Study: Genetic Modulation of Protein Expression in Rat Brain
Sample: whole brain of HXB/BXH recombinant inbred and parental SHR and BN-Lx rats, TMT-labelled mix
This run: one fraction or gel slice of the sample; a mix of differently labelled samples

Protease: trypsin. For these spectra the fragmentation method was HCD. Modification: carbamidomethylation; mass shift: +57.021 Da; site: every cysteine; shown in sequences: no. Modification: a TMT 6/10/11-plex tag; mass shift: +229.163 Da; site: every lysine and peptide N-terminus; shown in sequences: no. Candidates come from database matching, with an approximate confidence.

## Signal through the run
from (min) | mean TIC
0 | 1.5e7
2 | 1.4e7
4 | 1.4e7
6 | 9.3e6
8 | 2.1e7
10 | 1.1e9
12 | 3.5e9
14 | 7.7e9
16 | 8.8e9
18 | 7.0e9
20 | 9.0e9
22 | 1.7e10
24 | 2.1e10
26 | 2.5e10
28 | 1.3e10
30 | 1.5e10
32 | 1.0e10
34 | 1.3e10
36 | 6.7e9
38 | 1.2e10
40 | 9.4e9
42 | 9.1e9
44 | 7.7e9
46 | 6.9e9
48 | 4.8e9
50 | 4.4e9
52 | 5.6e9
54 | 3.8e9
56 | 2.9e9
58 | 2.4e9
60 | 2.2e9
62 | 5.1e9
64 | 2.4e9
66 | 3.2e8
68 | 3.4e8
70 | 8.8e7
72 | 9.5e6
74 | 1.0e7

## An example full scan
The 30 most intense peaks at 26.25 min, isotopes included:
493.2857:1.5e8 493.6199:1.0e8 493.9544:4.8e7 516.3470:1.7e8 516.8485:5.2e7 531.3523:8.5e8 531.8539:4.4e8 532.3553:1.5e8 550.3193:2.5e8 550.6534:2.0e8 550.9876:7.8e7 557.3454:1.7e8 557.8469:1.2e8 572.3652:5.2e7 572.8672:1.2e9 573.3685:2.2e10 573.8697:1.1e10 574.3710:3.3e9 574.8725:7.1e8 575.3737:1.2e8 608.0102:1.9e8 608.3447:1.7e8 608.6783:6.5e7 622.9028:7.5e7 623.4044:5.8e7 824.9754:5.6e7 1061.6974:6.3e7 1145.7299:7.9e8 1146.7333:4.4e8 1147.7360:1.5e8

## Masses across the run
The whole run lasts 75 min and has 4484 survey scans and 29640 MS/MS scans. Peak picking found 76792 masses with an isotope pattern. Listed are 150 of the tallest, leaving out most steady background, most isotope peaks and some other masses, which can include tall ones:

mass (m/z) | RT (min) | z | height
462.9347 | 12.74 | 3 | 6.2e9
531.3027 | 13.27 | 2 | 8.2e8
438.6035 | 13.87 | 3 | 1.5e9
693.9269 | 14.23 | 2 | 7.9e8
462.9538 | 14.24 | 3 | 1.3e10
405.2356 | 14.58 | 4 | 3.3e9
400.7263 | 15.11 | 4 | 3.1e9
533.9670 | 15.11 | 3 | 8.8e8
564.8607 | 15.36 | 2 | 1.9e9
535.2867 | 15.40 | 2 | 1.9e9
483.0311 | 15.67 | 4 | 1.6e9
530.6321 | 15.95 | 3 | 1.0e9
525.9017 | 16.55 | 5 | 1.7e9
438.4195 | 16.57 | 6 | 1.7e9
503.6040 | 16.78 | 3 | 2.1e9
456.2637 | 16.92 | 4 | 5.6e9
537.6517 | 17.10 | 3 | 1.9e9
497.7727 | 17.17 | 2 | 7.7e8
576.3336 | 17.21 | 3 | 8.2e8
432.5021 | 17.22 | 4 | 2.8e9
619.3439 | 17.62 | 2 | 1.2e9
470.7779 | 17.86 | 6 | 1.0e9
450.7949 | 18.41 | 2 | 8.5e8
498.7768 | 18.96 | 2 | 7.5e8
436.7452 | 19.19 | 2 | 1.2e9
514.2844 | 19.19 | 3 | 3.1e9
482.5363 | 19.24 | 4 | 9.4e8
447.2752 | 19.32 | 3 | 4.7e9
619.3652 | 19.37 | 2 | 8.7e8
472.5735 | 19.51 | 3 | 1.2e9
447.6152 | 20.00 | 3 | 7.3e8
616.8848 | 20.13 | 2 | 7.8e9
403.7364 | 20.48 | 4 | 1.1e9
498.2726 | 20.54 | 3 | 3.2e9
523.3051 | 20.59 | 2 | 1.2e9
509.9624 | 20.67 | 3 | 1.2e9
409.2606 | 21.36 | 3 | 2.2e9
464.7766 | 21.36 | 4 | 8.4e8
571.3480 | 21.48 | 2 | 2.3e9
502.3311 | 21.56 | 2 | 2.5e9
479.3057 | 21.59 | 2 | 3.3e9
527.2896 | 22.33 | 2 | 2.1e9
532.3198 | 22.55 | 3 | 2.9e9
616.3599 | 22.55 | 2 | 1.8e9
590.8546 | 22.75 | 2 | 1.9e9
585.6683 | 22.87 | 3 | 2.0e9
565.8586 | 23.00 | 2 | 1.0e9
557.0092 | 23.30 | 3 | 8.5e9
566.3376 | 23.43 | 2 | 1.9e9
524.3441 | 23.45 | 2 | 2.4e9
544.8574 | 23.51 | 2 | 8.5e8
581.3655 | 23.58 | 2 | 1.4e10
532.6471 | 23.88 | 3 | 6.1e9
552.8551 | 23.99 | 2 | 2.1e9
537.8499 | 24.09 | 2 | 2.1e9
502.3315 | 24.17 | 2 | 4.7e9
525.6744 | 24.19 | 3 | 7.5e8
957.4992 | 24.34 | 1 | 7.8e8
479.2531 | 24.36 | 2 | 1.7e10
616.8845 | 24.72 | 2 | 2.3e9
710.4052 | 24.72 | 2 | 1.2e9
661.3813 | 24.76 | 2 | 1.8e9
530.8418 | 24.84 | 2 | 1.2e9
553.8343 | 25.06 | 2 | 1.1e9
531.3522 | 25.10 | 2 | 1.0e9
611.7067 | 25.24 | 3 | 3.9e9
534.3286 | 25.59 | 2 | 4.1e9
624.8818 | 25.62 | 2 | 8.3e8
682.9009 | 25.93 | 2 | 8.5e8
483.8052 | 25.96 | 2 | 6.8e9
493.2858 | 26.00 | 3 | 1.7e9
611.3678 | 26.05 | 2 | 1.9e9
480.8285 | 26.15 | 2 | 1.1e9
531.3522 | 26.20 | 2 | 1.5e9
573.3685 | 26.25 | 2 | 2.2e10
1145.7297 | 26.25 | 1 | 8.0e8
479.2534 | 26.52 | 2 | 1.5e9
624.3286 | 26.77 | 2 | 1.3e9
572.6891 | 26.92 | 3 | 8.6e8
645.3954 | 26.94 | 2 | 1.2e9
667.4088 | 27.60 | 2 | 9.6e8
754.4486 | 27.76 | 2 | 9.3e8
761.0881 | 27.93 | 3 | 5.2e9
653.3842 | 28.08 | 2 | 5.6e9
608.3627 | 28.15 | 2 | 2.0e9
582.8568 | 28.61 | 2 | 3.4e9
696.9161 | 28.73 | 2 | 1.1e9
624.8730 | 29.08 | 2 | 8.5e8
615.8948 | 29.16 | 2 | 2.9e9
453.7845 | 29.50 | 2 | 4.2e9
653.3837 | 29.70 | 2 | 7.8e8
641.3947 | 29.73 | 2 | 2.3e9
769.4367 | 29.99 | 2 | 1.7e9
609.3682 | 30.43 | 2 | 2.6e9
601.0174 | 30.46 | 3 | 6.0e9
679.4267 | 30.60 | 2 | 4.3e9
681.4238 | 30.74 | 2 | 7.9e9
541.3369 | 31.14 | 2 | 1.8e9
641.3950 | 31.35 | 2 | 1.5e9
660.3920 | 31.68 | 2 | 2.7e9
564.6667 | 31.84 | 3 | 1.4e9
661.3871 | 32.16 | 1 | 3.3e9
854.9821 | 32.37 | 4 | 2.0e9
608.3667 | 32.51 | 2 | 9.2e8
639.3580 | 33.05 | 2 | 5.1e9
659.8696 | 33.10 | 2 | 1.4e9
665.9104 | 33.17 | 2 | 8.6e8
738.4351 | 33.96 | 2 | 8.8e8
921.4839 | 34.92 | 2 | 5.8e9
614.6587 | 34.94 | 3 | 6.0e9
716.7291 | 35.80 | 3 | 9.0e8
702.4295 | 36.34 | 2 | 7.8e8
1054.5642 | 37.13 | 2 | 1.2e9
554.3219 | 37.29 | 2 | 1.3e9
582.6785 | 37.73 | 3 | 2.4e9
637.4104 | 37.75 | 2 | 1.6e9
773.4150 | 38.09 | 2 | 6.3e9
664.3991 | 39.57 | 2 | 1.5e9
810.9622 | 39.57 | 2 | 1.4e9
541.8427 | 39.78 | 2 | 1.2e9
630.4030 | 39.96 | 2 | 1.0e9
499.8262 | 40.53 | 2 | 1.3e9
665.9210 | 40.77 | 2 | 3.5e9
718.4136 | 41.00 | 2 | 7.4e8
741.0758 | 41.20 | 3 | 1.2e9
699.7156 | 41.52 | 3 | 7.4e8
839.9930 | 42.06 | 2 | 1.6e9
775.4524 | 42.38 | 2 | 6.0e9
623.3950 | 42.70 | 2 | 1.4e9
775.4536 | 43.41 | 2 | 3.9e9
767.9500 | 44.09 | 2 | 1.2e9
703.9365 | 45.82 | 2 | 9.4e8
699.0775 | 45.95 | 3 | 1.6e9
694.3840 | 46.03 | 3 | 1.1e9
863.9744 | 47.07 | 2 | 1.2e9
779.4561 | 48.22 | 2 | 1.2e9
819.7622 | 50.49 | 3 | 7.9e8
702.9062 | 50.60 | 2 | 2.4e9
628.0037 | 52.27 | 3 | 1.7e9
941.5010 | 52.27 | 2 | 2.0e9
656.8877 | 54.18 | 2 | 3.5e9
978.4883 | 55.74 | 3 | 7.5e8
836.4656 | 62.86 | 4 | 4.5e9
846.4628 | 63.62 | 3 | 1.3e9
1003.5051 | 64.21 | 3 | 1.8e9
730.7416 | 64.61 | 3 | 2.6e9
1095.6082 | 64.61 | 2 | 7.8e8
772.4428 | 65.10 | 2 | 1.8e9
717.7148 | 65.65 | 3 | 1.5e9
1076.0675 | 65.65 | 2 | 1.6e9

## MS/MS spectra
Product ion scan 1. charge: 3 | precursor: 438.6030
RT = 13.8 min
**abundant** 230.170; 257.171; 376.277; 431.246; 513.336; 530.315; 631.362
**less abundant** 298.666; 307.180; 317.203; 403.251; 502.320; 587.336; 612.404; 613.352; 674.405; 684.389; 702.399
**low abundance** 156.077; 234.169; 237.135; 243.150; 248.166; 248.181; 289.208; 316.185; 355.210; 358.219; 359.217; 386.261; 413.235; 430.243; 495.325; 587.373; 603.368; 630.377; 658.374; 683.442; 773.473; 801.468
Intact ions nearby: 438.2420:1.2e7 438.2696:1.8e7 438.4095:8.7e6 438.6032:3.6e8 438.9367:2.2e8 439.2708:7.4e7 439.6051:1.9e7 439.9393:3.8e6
Putative IDs:
- SNVTAVHK	0.99
Source protein: Isocitrate dehydrogenase [NAD] subunit alpha, mitochondrial (Idh3a, Q99NA5)
Labelled peaks: 230.17 whole tag; 237.14 internal VH; 257.17 y_2 2+; 289.21 a_1; 317.20 b_1; 376.28 y_1; 403.25 a_2; 413.24 b_2-H2O; 431.25 b_2; 495.33 y_2-H2O; 502.32 a_3; 513.34 y_2; 530.32 b_3; 603.37 a_4; 612.40 y_3; 613.35 b_4-H2O; 631.36 b_4; 674.41 a_5; 683.44 y_4; 684.39 b_5-H2O; 702.40 b_5; 773.47 a_6; 801.47 b_6

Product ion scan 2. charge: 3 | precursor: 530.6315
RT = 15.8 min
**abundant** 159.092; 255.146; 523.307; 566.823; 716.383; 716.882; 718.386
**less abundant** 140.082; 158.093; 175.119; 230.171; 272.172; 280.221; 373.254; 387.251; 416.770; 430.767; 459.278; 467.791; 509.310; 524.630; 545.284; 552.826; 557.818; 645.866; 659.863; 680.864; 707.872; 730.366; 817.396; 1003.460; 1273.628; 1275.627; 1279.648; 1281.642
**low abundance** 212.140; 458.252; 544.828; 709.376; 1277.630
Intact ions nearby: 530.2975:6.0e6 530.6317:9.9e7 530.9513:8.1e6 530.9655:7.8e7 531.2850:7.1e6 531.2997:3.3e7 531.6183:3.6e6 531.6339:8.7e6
Putative IDs:
- KGESGQSWPR	0.99
Source protein: Prostaglandin E synthase 3 (Ptges3, P83868)
Labelled peaks: 158.09 y_1-NH3; 159.09 W immonium; 175.12 y_1; 230.17 whole tag; 255.15 y_2-NH3; 272.17 y_2; 387.25 b_3 2+; 430.77 b_4 2+; 458.25 y_3; 459.28 b_5 2+; 523.31 b_6 2+; 524.63 p-H2O 3+; 545.28 y_4; 557.82 b_7-H2O 2+; 566.82 b_7 2+; 659.86 b_8 2+; 730.37 y_6; 817.40 y_7; 1003.46 y_9

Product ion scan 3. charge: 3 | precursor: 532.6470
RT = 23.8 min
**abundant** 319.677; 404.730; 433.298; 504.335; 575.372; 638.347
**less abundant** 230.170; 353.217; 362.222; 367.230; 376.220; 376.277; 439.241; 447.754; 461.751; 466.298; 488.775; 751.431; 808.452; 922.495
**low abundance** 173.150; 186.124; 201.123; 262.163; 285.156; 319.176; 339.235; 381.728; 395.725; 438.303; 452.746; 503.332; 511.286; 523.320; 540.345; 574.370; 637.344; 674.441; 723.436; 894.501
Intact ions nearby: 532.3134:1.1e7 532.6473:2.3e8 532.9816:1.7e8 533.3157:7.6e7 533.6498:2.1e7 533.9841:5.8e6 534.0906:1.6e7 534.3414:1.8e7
Putative IDs:
- HVGDLGNVAAGK	0.99
Source protein: Superoxide dismutase [Cu-Zn] (Sod1, P07632)
Labelled peaks: 230.17 whole tag; 262.16 b_3 2+; 285.16 internal LGN; 319.68 b_4 2+; 339.24 a_1; 367.23 b_1; 376.22 b_5 2+; 376.28 y_1; 395.73 b_6-H2O 2+; 404.73 b_6 2+; 433.30 y_2; 438.30 a_2; 452.75 b_7-H2O 2+; 461.75 b_7 2+; 466.30 b_2; 504.34 y_3; 511.29 b_8 2+; 523.32 b_3; 575.37 y_4; 638.35 b_4; 674.44 y_5; 723.44 a_5; 751.43 b_5; 808.45 b_6; 894.50 a_7; 922.50 b_7

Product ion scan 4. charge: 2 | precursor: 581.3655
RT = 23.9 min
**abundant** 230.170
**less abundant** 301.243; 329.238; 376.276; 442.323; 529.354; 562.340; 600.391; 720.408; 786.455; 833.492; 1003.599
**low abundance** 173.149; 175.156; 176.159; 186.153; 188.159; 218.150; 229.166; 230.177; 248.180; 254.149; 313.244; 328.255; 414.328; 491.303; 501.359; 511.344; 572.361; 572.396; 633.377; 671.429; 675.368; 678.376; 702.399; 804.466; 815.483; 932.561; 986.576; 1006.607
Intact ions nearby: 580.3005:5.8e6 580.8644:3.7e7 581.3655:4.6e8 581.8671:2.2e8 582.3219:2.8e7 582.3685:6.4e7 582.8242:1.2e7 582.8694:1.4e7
Putative IDs:
- VLSAADK	0.99
Source protein: a variant or close relative of Hemoglobin subunit alpha-1/2 (Hba1, P01946)
Labelled peaks: 230.17 whole tag; 301.24 a_1; 329.24 b_1; 376.28 y_1; 414.33 a_2; 442.32 b_2; 491.30 y_2; 501.36 a_3; 511.34 b_3-H2O; 529.35 b_3; 562.34 y_3; 572.36 p-H2O 2+; 572.40 a_4; 600.39 b_4; 633.38 y_4; 671.43 b_5; 702.40 y_5-H2O; 720.41 y_5; 786.46 b_6; 815.48 y_6-H2O; 833.49 y_6

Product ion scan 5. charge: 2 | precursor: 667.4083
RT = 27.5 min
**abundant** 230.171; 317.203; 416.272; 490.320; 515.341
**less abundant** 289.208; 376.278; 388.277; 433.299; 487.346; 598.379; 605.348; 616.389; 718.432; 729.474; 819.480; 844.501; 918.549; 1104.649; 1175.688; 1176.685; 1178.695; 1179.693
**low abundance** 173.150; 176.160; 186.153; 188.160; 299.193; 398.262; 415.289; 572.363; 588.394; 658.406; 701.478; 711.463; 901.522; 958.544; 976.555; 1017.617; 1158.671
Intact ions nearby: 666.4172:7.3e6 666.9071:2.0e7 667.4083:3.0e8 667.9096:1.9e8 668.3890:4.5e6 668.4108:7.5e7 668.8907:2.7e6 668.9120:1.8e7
Putative IDs:
- SVVTLDGGK	0.99
Source protein: Fatty acid-binding protein, heart (Fabp3, P07483)
Labelled peaks: 230.17 whole tag; 289.21 a_1; 317.20 b_1; 376.28 y_1; 388.28 a_2; 398.26 b_2-H2O; 415.29 y_2-H2O; 416.27 b_2; 433.30 y_2; 487.35 a_3; 490.32 y_3; 515.34 b_3; 588.39 a_4; 598.38 b_4-H2O; 605.35 y_4; 616.39 b_4; 658.41 p-H2O 2+; 701.48 a_5; 711.46 b_5-H2O; 718.43 y_5; 729.47 b_5; 819.48 y_6; 844.50 b_6; 901.52 b_7; 918.55 y_7; 958.54 b_8; 1017.62 y_8

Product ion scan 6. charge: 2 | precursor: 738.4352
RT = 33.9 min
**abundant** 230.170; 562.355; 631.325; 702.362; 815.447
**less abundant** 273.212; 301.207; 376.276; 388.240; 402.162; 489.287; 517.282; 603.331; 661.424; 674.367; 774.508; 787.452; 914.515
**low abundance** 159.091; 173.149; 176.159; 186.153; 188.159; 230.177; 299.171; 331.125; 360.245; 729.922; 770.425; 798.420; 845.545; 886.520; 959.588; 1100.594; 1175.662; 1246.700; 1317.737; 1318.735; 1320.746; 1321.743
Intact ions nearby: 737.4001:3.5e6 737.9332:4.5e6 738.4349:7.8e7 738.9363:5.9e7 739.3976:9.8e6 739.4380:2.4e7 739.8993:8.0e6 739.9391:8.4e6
Putative IDs:
- ASENAIVWK	0.99
Source protein: AP-2 complex subunit mu (Ap2m1, P84092)
Labelled peaks: 159.09 W immonium; 230.17 whole tag; 273.21 a_1; 299.17 internal NAI; 301.21 b_1; 331.13 internal SEN; 360.25 a_2; 376.28 y_1; 388.24 b_2; 402.16 internal SENA; 489.29 a_3; 517.28 b_3; 562.36 y_2; 603.33 a_4; 631.33 b_4; 661.42 y_3; 674.37 a_5; 702.36 b_5; 729.92 p-NH3 2+; 774.51 y_4; 787.45 a_6; 798.42 b_6-NH3; 815.45 b_6; 845.55 y_5; 886.52 a_7; 914.52 b_7; 959.59 y_6; 1100.59 b_8; 1175.66 y_8

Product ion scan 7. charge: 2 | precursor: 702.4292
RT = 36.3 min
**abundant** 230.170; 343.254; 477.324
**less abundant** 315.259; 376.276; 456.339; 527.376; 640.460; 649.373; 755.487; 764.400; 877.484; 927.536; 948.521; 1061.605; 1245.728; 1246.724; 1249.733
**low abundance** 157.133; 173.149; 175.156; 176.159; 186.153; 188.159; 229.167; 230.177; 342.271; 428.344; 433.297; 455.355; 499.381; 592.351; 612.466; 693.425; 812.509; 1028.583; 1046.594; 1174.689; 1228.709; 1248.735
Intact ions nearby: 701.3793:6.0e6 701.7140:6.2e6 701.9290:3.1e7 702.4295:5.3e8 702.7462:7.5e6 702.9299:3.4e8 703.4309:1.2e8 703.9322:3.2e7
Putative IDs:
- IIALDGDTK	0.99
Source protein: Transketolase (Tkt, P50137)
Labelled peaks: 230.17 whole tag; 315.26 a_1; 343.25 b_1; 376.28 y_1; 428.34 a_2; 456.34 b_2; 477.32 y_2; 499.38 a_3; 527.38 b_3; 592.35 y_3; 612.47 a_4; 640.46 b_4; 649.37 y_4; 693.43 p-H2O 2+; 755.49 b_5; 764.40 y_5; 812.51 b_6; 877.48 y_6; 927.54 b_7; 948.52 y_7; 1028.58 b_8; 1061.61 y_8

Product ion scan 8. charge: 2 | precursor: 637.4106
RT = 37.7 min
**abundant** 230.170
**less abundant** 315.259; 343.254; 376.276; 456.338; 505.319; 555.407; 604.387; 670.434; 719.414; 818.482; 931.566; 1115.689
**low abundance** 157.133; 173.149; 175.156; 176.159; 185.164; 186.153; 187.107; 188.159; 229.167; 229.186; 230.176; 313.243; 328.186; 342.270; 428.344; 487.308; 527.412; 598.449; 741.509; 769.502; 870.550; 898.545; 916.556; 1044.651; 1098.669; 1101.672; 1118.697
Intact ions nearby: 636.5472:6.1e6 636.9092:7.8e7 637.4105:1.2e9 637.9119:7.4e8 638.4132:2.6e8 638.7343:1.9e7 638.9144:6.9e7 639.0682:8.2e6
Putative IDs:
- ILVDVEK	0.99
Source protein: Glycogen phosphorylase, brain form (Pygb, P53534)
Labelled peaks: 230.17 whole tag; 315.26 a_1; 328.19 internal LVD; 343.25 b_1; 376.28 y_1; 428.34 a_2; 456.34 b_2; 487.31 y_2-H2O; 505.32 y_2; 527.41 a_3; 555.41 b_3; 604.39 y_3; 670.43 b_4; 719.41 y_4; 741.51 a_5; 769.50 b_5; 818.48 y_5; 870.55 a_6; 898.55 b_6; 931.57 y_6

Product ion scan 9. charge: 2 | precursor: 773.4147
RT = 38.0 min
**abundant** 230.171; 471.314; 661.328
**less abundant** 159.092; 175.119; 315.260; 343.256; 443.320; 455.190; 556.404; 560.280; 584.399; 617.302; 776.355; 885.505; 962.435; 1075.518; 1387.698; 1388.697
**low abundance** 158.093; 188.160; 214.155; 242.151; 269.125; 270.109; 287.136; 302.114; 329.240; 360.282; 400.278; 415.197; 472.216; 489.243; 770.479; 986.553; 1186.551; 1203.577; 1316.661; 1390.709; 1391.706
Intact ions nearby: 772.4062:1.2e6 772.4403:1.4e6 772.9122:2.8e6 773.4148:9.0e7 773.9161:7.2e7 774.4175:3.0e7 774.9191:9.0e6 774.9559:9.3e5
Putative IDs:
- LQIWDTAGQER	0.50
- LQLWDTAGQER	0.30
- IQIWDTAGQER	0.15
The sequence fits with Ile and with Leu.
Source protein: Ras-related protein Rab-3A (Rab3a, P63012) (or a close relative)
Labelled peaks, assuming the first: 158.09 y_1-NH3; 159.09 W immonium; 175.12 y_1; 214.16 internal QI-CO; 230.17 whole tag; 242.15 internal QI; 287.14 y_2-NH3; 302.11 internal WD; 315.26 a_1; 343.26 b_1; 415.20 y_3-NH3; 443.32 a_2; 471.31 b_2; 472.22 y_4-NH3; 489.24 y_4; 556.40 a_3; 560.28 y_5; 584.40 b_3; 661.33 y_6; 770.48 b_4; 776.36 y_7; 885.51 b_5; 962.44 y_8; 986.55 b_6; 1075.52 y_9; 1186.55 y_10-NH3; 1203.58 y_10

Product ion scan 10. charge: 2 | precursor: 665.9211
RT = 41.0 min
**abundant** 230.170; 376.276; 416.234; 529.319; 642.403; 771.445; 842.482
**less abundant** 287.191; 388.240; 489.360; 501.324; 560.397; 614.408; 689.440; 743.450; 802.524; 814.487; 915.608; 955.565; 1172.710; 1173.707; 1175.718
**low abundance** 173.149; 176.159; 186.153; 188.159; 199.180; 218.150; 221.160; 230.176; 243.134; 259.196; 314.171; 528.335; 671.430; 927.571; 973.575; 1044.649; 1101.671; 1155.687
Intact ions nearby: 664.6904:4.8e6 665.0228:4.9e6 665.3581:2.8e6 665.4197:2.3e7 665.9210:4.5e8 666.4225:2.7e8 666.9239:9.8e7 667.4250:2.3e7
Putative IDs:
- GELLEAIK	0.99
Source protein: Superoxide dismutase [Mn], mitochondrial (Sod2, P07895)
Labelled peaks: 230.17 whole tag; 243.13 internal EL; 259.20 a_1; 287.19 b_1; 314.17 internal LEA; 376.28 y_1; 388.24 a_2; 416.23 b_2; 489.36 y_2; 501.32 a_3; 529.32 b_3; 560.40 y_3; 614.41 a_4; 642.40 b_4; 671.43 y_4-H2O; 689.44 y_4; 743.45 a_5; 771.45 b_5; 802.52 y_5; 814.49 a_6; 842.48 b_6; 915.61 y_6; 927.57 a_7; 955.57 b_7; 1044.65 y_7

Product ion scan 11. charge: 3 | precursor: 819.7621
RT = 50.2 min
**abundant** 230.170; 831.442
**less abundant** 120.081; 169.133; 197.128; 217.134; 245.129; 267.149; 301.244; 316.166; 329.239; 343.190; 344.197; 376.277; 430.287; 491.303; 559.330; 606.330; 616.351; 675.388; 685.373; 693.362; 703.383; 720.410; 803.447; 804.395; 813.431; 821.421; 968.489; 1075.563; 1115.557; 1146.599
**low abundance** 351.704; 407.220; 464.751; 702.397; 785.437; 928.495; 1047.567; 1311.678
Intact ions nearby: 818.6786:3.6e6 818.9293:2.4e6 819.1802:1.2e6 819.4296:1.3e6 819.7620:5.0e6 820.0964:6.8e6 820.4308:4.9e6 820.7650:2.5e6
Putative IDs:
- VTEGSQPFAPVFFQSDDK	0.99
Source protein: Microtubule-associated protein 2 (Map2, P15146)
Labelled peaks: 120.08 F immonium; 169.13 internal PV-CO; 197.13 internal PV; 217.13 internal PF-CO; 230.17 whole tag; 245.13 internal PF; 301.24 a_1; 316.17 internal PFA; 329.24 b_1; 344.20 internal PVF; 376.28 y_1; 430.29 b_2; 491.30 y_2; 559.33 b_3; 606.33 y_3; 616.35 b_4; 675.39 a_5; 685.37 b_5-H2O; 693.36 y_4; 703.38 b_5; 803.45 a_6; 804.40 y_5-NH3; 813.43 b_6-H2O; 821.42 y_5; 831.44 b_6; 928.50 b_7; 968.49 y_6; 1047.57 a_8; 1075.56 b_8; 1115.56 y_7; 1146.60 b_9; 1311.68 y_9

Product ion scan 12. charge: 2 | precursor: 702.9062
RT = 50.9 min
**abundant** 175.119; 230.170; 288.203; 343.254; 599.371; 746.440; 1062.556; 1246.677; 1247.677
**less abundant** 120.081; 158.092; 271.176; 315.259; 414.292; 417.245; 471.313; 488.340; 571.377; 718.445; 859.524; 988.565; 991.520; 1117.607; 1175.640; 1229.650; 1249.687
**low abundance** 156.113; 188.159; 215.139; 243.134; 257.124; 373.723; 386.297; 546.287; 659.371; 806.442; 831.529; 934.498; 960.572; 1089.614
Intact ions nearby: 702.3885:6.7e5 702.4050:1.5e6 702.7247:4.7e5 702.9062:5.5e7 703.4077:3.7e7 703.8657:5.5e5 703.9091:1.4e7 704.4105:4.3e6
Putative IDs:
- LAGQFLEELR	0.99
Source protein: Myelin-oligodendrocyte glycoprotein (Mog, Q63345)
Labelled peaks: 120.08 F immonium; 158.09 y_1-NH3; 175.12 y_1; 215.14 internal LE-CO; 230.17 whole tag; 243.13 internal LE; 257.12 internal AGQ; 271.18 y_2-NH3; 288.20 y_2; 315.26 a_1; 343.25 b_1; 386.30 a_2; 414.29 b_2; 417.25 y_3; 471.31 b_3; 546.29 y_4; 571.38 a_4; 599.37 b_4; 659.37 y_5; 718.45 a_5; 746.44 b_5; 806.44 y_6; 831.53 a_6; 859.52 b_6; 934.50 y_7; 960.57 a_7; 988.57 b_7; 991.52 y_8; 1062.56 y_9; 1089.61 a_8; 1117.61 b_8

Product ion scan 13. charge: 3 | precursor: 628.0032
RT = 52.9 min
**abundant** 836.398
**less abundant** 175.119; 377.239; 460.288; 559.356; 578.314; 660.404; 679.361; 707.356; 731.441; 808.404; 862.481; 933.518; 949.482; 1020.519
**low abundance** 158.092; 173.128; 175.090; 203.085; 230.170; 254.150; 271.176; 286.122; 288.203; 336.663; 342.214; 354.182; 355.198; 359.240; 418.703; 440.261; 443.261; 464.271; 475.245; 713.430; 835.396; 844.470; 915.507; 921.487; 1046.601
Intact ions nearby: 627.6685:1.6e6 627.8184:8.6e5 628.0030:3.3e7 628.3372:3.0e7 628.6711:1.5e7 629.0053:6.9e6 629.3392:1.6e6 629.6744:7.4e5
Putative IDs:
- FSNEEIAMATVTALR	0.99
Source protein: Fructose-bisphosphate aldolase A (Aldoa, P05065)
Labelled peaks: 158.09 y_1-NH3; 175.09 internal AM-CO; 175.12 y_1; 203.09 internal AM; 230.17 whole tag; 271.18 y_2-NH3; 288.20 y_2; 342.21 y_3-NH3; 359.24 y_3; 377.24 b_1; 443.26 y_4-NH3; 460.29 y_4; 464.27 b_2; 559.36 y_5; 578.31 b_3; 660.40 y_6; 679.36 a_4; 707.36 b_4; 713.43 y_7-H2O; 731.44 y_7; 808.40 a_5; 836.40 b_5; 844.47 y_8-H2O; 862.48 y_8; 915.51 y_9-H2O; 921.49 a_6; 933.52 y_9; 949.48 b_6; 1020.52 b_7; 1046.60 y_10

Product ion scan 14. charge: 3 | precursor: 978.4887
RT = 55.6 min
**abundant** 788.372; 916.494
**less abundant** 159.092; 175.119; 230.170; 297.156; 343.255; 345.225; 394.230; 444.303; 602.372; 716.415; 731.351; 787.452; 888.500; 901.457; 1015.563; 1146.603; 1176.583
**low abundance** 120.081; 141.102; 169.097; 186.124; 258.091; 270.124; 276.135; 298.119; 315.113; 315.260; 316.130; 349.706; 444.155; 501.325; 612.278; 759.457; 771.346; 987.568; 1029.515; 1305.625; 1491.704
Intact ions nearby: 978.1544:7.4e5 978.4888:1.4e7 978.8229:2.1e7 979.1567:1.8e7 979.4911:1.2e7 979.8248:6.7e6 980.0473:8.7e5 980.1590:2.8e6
Putative IDs:
- ITGTNAEVMPAQWEFQIGPCEGIR	0.99
Source protein: Glutamine synthetase (Glul, P09606)
Labelled peaks: 120.08 F immonium; 141.10 internal PA-CO; 159.09 W immonium; 169.10 internal PA; 175.12 y_1; 230.17 whole tag; 258.09 internal PC; 276.14 internal FQ; 297.16 internal PAQ; 298.12 internal WE-H2O; 315.11 internal GPC; 315.26 a_1; 316.13 internal WE; 343.26 b_1; 345.23 y_3; 444.16 internal GPCE; 444.30 b_2; 501.33 b_3; 602.37 b_4; 612.28 internal PAQWE; 716.42 b_5; 731.35 y_6; 759.46 a_6; 771.35 y_7-NH3; 787.45 b_6; 788.37 y_7; 888.50 a_7; 901.46 y_8; 916.49 b_7; 987.57 a_8; 1015.56 b_8; 1029.52 y_9; 1146.60 b_9; 1176.58 y_10; 1305.63 y_11; 1491.70 y_12

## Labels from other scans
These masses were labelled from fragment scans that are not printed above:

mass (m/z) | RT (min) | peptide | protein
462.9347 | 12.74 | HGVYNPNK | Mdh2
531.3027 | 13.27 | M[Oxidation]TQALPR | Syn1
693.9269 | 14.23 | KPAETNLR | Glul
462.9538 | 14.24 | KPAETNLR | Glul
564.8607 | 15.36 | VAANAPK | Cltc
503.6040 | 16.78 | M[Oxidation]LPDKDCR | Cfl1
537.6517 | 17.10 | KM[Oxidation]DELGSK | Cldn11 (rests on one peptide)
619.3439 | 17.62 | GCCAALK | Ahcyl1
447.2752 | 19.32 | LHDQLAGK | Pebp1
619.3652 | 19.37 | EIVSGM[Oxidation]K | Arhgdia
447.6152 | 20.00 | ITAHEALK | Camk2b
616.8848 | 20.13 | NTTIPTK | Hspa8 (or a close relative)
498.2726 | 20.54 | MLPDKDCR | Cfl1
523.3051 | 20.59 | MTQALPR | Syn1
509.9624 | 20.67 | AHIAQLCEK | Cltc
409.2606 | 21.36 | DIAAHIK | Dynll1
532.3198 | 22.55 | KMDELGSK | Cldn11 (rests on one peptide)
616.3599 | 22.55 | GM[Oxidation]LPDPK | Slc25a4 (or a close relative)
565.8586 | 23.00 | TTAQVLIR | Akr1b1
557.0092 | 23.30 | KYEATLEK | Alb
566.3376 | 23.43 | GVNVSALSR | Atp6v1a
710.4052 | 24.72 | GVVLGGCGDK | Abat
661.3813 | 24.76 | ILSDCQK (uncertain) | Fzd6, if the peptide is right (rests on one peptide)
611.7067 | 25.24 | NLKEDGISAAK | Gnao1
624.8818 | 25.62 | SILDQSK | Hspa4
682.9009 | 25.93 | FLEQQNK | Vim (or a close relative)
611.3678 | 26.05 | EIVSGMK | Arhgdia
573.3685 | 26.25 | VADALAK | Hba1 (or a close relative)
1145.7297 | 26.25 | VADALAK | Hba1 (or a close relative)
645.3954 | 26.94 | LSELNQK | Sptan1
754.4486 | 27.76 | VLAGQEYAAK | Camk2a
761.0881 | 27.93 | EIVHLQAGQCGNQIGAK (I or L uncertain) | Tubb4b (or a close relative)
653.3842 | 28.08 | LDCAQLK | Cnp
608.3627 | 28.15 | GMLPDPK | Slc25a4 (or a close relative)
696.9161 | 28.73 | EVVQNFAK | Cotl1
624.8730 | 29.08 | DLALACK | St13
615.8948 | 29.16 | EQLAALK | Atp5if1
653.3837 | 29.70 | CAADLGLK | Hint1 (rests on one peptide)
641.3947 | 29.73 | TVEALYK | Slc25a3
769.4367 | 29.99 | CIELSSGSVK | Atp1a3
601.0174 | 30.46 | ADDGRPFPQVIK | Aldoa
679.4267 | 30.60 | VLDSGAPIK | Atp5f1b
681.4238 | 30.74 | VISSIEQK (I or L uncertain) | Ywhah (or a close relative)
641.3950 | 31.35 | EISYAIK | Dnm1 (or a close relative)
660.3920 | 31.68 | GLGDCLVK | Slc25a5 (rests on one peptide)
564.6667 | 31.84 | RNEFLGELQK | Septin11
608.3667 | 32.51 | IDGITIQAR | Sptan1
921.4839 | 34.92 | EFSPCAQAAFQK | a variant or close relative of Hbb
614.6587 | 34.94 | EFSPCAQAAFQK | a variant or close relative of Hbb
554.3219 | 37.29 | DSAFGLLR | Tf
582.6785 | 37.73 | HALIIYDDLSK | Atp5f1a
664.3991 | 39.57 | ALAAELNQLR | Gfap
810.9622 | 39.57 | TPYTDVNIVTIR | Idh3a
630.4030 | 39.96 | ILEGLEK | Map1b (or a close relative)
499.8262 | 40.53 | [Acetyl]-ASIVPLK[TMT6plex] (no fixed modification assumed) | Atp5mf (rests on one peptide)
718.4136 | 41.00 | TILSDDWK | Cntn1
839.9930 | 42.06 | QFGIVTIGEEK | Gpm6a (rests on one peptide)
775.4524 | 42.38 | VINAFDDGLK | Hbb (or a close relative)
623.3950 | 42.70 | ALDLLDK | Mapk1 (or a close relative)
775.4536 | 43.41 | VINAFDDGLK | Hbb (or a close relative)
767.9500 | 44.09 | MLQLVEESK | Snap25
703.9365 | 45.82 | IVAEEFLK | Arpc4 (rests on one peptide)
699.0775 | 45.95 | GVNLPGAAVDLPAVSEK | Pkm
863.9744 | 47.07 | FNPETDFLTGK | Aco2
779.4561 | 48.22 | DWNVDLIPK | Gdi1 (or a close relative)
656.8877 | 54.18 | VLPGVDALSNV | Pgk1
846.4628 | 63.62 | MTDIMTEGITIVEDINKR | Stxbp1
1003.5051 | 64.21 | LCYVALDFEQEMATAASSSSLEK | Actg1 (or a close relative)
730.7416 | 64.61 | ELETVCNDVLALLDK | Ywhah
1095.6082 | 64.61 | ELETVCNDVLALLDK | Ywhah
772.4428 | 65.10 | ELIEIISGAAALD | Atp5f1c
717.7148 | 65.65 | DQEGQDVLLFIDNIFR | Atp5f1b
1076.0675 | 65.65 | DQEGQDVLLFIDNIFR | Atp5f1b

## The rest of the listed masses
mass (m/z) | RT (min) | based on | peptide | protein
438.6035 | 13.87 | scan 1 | SNVTAVHK | Idh3a
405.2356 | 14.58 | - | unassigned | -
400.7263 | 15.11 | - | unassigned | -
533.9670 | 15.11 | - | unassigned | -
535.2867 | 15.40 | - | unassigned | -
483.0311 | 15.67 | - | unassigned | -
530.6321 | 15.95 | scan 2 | KGESGQSWPR | Ptges3
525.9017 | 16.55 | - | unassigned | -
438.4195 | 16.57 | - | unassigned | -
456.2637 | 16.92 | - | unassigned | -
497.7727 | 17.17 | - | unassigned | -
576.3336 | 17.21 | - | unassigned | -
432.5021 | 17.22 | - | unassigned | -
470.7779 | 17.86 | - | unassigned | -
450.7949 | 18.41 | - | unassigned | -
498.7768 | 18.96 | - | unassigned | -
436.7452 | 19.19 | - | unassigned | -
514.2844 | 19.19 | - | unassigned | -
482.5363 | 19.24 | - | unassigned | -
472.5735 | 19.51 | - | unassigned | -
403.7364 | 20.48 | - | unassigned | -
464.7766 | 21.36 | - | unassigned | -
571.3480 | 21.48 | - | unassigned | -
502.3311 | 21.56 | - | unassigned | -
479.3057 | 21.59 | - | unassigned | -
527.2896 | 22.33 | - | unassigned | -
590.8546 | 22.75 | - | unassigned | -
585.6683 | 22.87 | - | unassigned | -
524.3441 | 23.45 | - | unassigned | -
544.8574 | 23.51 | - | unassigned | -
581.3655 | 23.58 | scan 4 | VLSAADK | a variant or close relative of Hba1
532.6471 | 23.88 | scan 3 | HVGDLGNVAAGK | Sod1
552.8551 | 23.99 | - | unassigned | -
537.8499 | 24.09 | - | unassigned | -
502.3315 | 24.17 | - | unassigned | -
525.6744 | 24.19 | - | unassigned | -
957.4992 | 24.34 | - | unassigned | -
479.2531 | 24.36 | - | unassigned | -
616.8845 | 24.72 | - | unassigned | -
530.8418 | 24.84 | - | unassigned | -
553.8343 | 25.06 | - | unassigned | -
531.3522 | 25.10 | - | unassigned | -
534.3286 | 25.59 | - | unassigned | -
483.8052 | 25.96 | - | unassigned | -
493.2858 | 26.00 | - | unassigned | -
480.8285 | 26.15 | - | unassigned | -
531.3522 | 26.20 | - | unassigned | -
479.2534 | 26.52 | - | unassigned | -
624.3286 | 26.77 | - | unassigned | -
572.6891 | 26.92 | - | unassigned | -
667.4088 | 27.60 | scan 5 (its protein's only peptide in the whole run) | SVVTLDGGK | Fabp3 (rests on one peptide)
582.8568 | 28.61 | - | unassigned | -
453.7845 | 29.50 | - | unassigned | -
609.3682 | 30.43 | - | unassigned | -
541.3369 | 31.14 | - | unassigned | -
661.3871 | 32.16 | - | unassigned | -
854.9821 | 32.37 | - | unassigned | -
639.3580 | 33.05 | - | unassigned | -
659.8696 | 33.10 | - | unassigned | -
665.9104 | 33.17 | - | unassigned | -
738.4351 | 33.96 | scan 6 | ASENAIVWK | Ap2m1
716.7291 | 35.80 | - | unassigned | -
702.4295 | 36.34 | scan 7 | IIALDGDTK | Tkt
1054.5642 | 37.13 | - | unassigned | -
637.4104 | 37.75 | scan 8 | ILVDVEK | Pygb
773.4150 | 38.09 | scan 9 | LQIWDTAGQER (I or L uncertain) | Rab3a (or a close relative)
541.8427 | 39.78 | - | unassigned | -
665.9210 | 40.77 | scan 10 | GELLEAIK | Sod2
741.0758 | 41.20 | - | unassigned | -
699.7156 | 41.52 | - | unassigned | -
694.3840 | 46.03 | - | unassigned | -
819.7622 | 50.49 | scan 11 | VTEGSQPFAPVFFQSDDK | Map2
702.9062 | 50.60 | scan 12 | LAGQFLEELR | Mog
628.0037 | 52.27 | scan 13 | FSNEEIAMATVTALR | Aldoa
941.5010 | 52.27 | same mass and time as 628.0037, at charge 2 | FSNEEIAMATVTALR | Aldoa
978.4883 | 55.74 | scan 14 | ITGTNAEVMPAQWEFQIGPCEGIR | Glul
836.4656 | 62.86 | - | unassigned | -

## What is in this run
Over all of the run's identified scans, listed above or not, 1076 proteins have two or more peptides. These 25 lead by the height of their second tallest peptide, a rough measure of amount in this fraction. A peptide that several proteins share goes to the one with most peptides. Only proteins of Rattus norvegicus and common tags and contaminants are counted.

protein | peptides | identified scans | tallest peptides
Hemoglobin subunit alpha-1/2 (Hba1, P01946) | 6 | 21 | 2.2e10 1.4e10 2.2e8
Hemoglobin subunit beta-1 (Hbb, P02091) (or a close relative) | 5 | 23 | 6.0e9 6.0e9 9.0e7
2',3'-cyclic-nucleotide 3'-phosphodiesterase (Cnp, P13233) | 4 | 10 | 5.6e9 3.9e9 1.0e8
14-3-3 protein eta (Ywhah, P68511) | 8 | 17 | 7.9e9 2.6e9 5.5e8
Guanine nucleotide-binding protein G(o) subunit alpha (Gnao1, P59215) | 4 | 9 | 3.9e9 2.0e9 1.1e8
V-type proton ATPase catalytic subunit A (Atp6v1a, A0A1W2Q641) | 4 | 7 | 2.0e9 1.9e9 8.1e7
Fructose-bisphosphate aldolase A (Aldoa, P05065) | 7 | 59 | 6.0e9 1.7e9 2.3e8
Heat shock cognate 71 kDa protein (Hspa8, P63018) | 12 | 34 | 7.8e9 1.6e9 3.7e7
ATP synthase F(1) complex catalytic subunit beta, mitochondrial (Atp5f1b, P10719) | 9 | 21 | 4.3e9 1.5e9 8.6e7
Isocitrate dehydrogenase [NAD] subunit alpha, mitochondrial (Idh3a, Q99NA5) | 3 | 4 | 1.5e9 1.4e9 1.9e8
Actin, cytoplasmic 2 (Actg1, P63259) (or a close relative) | 9 | 64 | 1.8e9 1.3e9 6.6e7
Clathrin heavy chain 1 (Cltc, P11442) | 15 | 49 | 1.9e9 1.2e9 4.5e8
Pyruvate kinase PKM (Pkm, P11980) | 8 | 33 | 1.6e9 1.1e9 1.3e8
Spectrin alpha chain, non-erythrocytic 1 (Sptan1, P16086) | 11 | 16 | 1.2e9 9.2e8 1.5e8
Glutamine synthetase (Glul, P09606) | 5 | 26 | 1.3e10 7.5e8 4.1e8
ATP-dependent 6-phosphofructokinase, platelet type (Pfkp, P47860) | 8 | 13 | 6.5e8 6.2e8 3.0e8
S-adenosylhomocysteine hydrolase-like protein 1 (Ahcyl1, B5DFN2) | 5 | 6 | 1.2e9 5.7e8 1.5e8
Microtubule-associated protein 1B (Map1b, P15205) | 14 | 24 | 1.0e9 5.5e8 4.9e8
Septin-11 (Septin11, B3GNI6) | 2 | 4 | 1.4e9 5.3e8
Sodium/potassium-transporting ATPase subunit alpha-3 (Atp1a3, P06687) | 17 | 42 | 1.7e9 5.2e8 4.2e8
Rho GDP-dissociation inhibitor 1 (Arhgdia, Q5XI73) | 3 | 11 | 1.9e9 5.1e8 6.3e5
Phosphatidylethanolamine-binding protein 1 (Pebp1, P31044) | 4 | 16 | 4.7e9 4.9e8 6.5e6
Syntaxin-binding protein 1 (Stxbp1, P61765) | 7 | 42 | 1.3e9 4.7e8 1.5e8
Aconitate hydratase, mitochondrial (Aco2, Q9ER34) | 7 | 13 | 1.2e9 4.5e8 8.4e6
cAMP-dependent protein kinase type II-alpha regulatory subunit (Prkar2a, P12368) | 2 | 3 | 4.5e8 4.4e8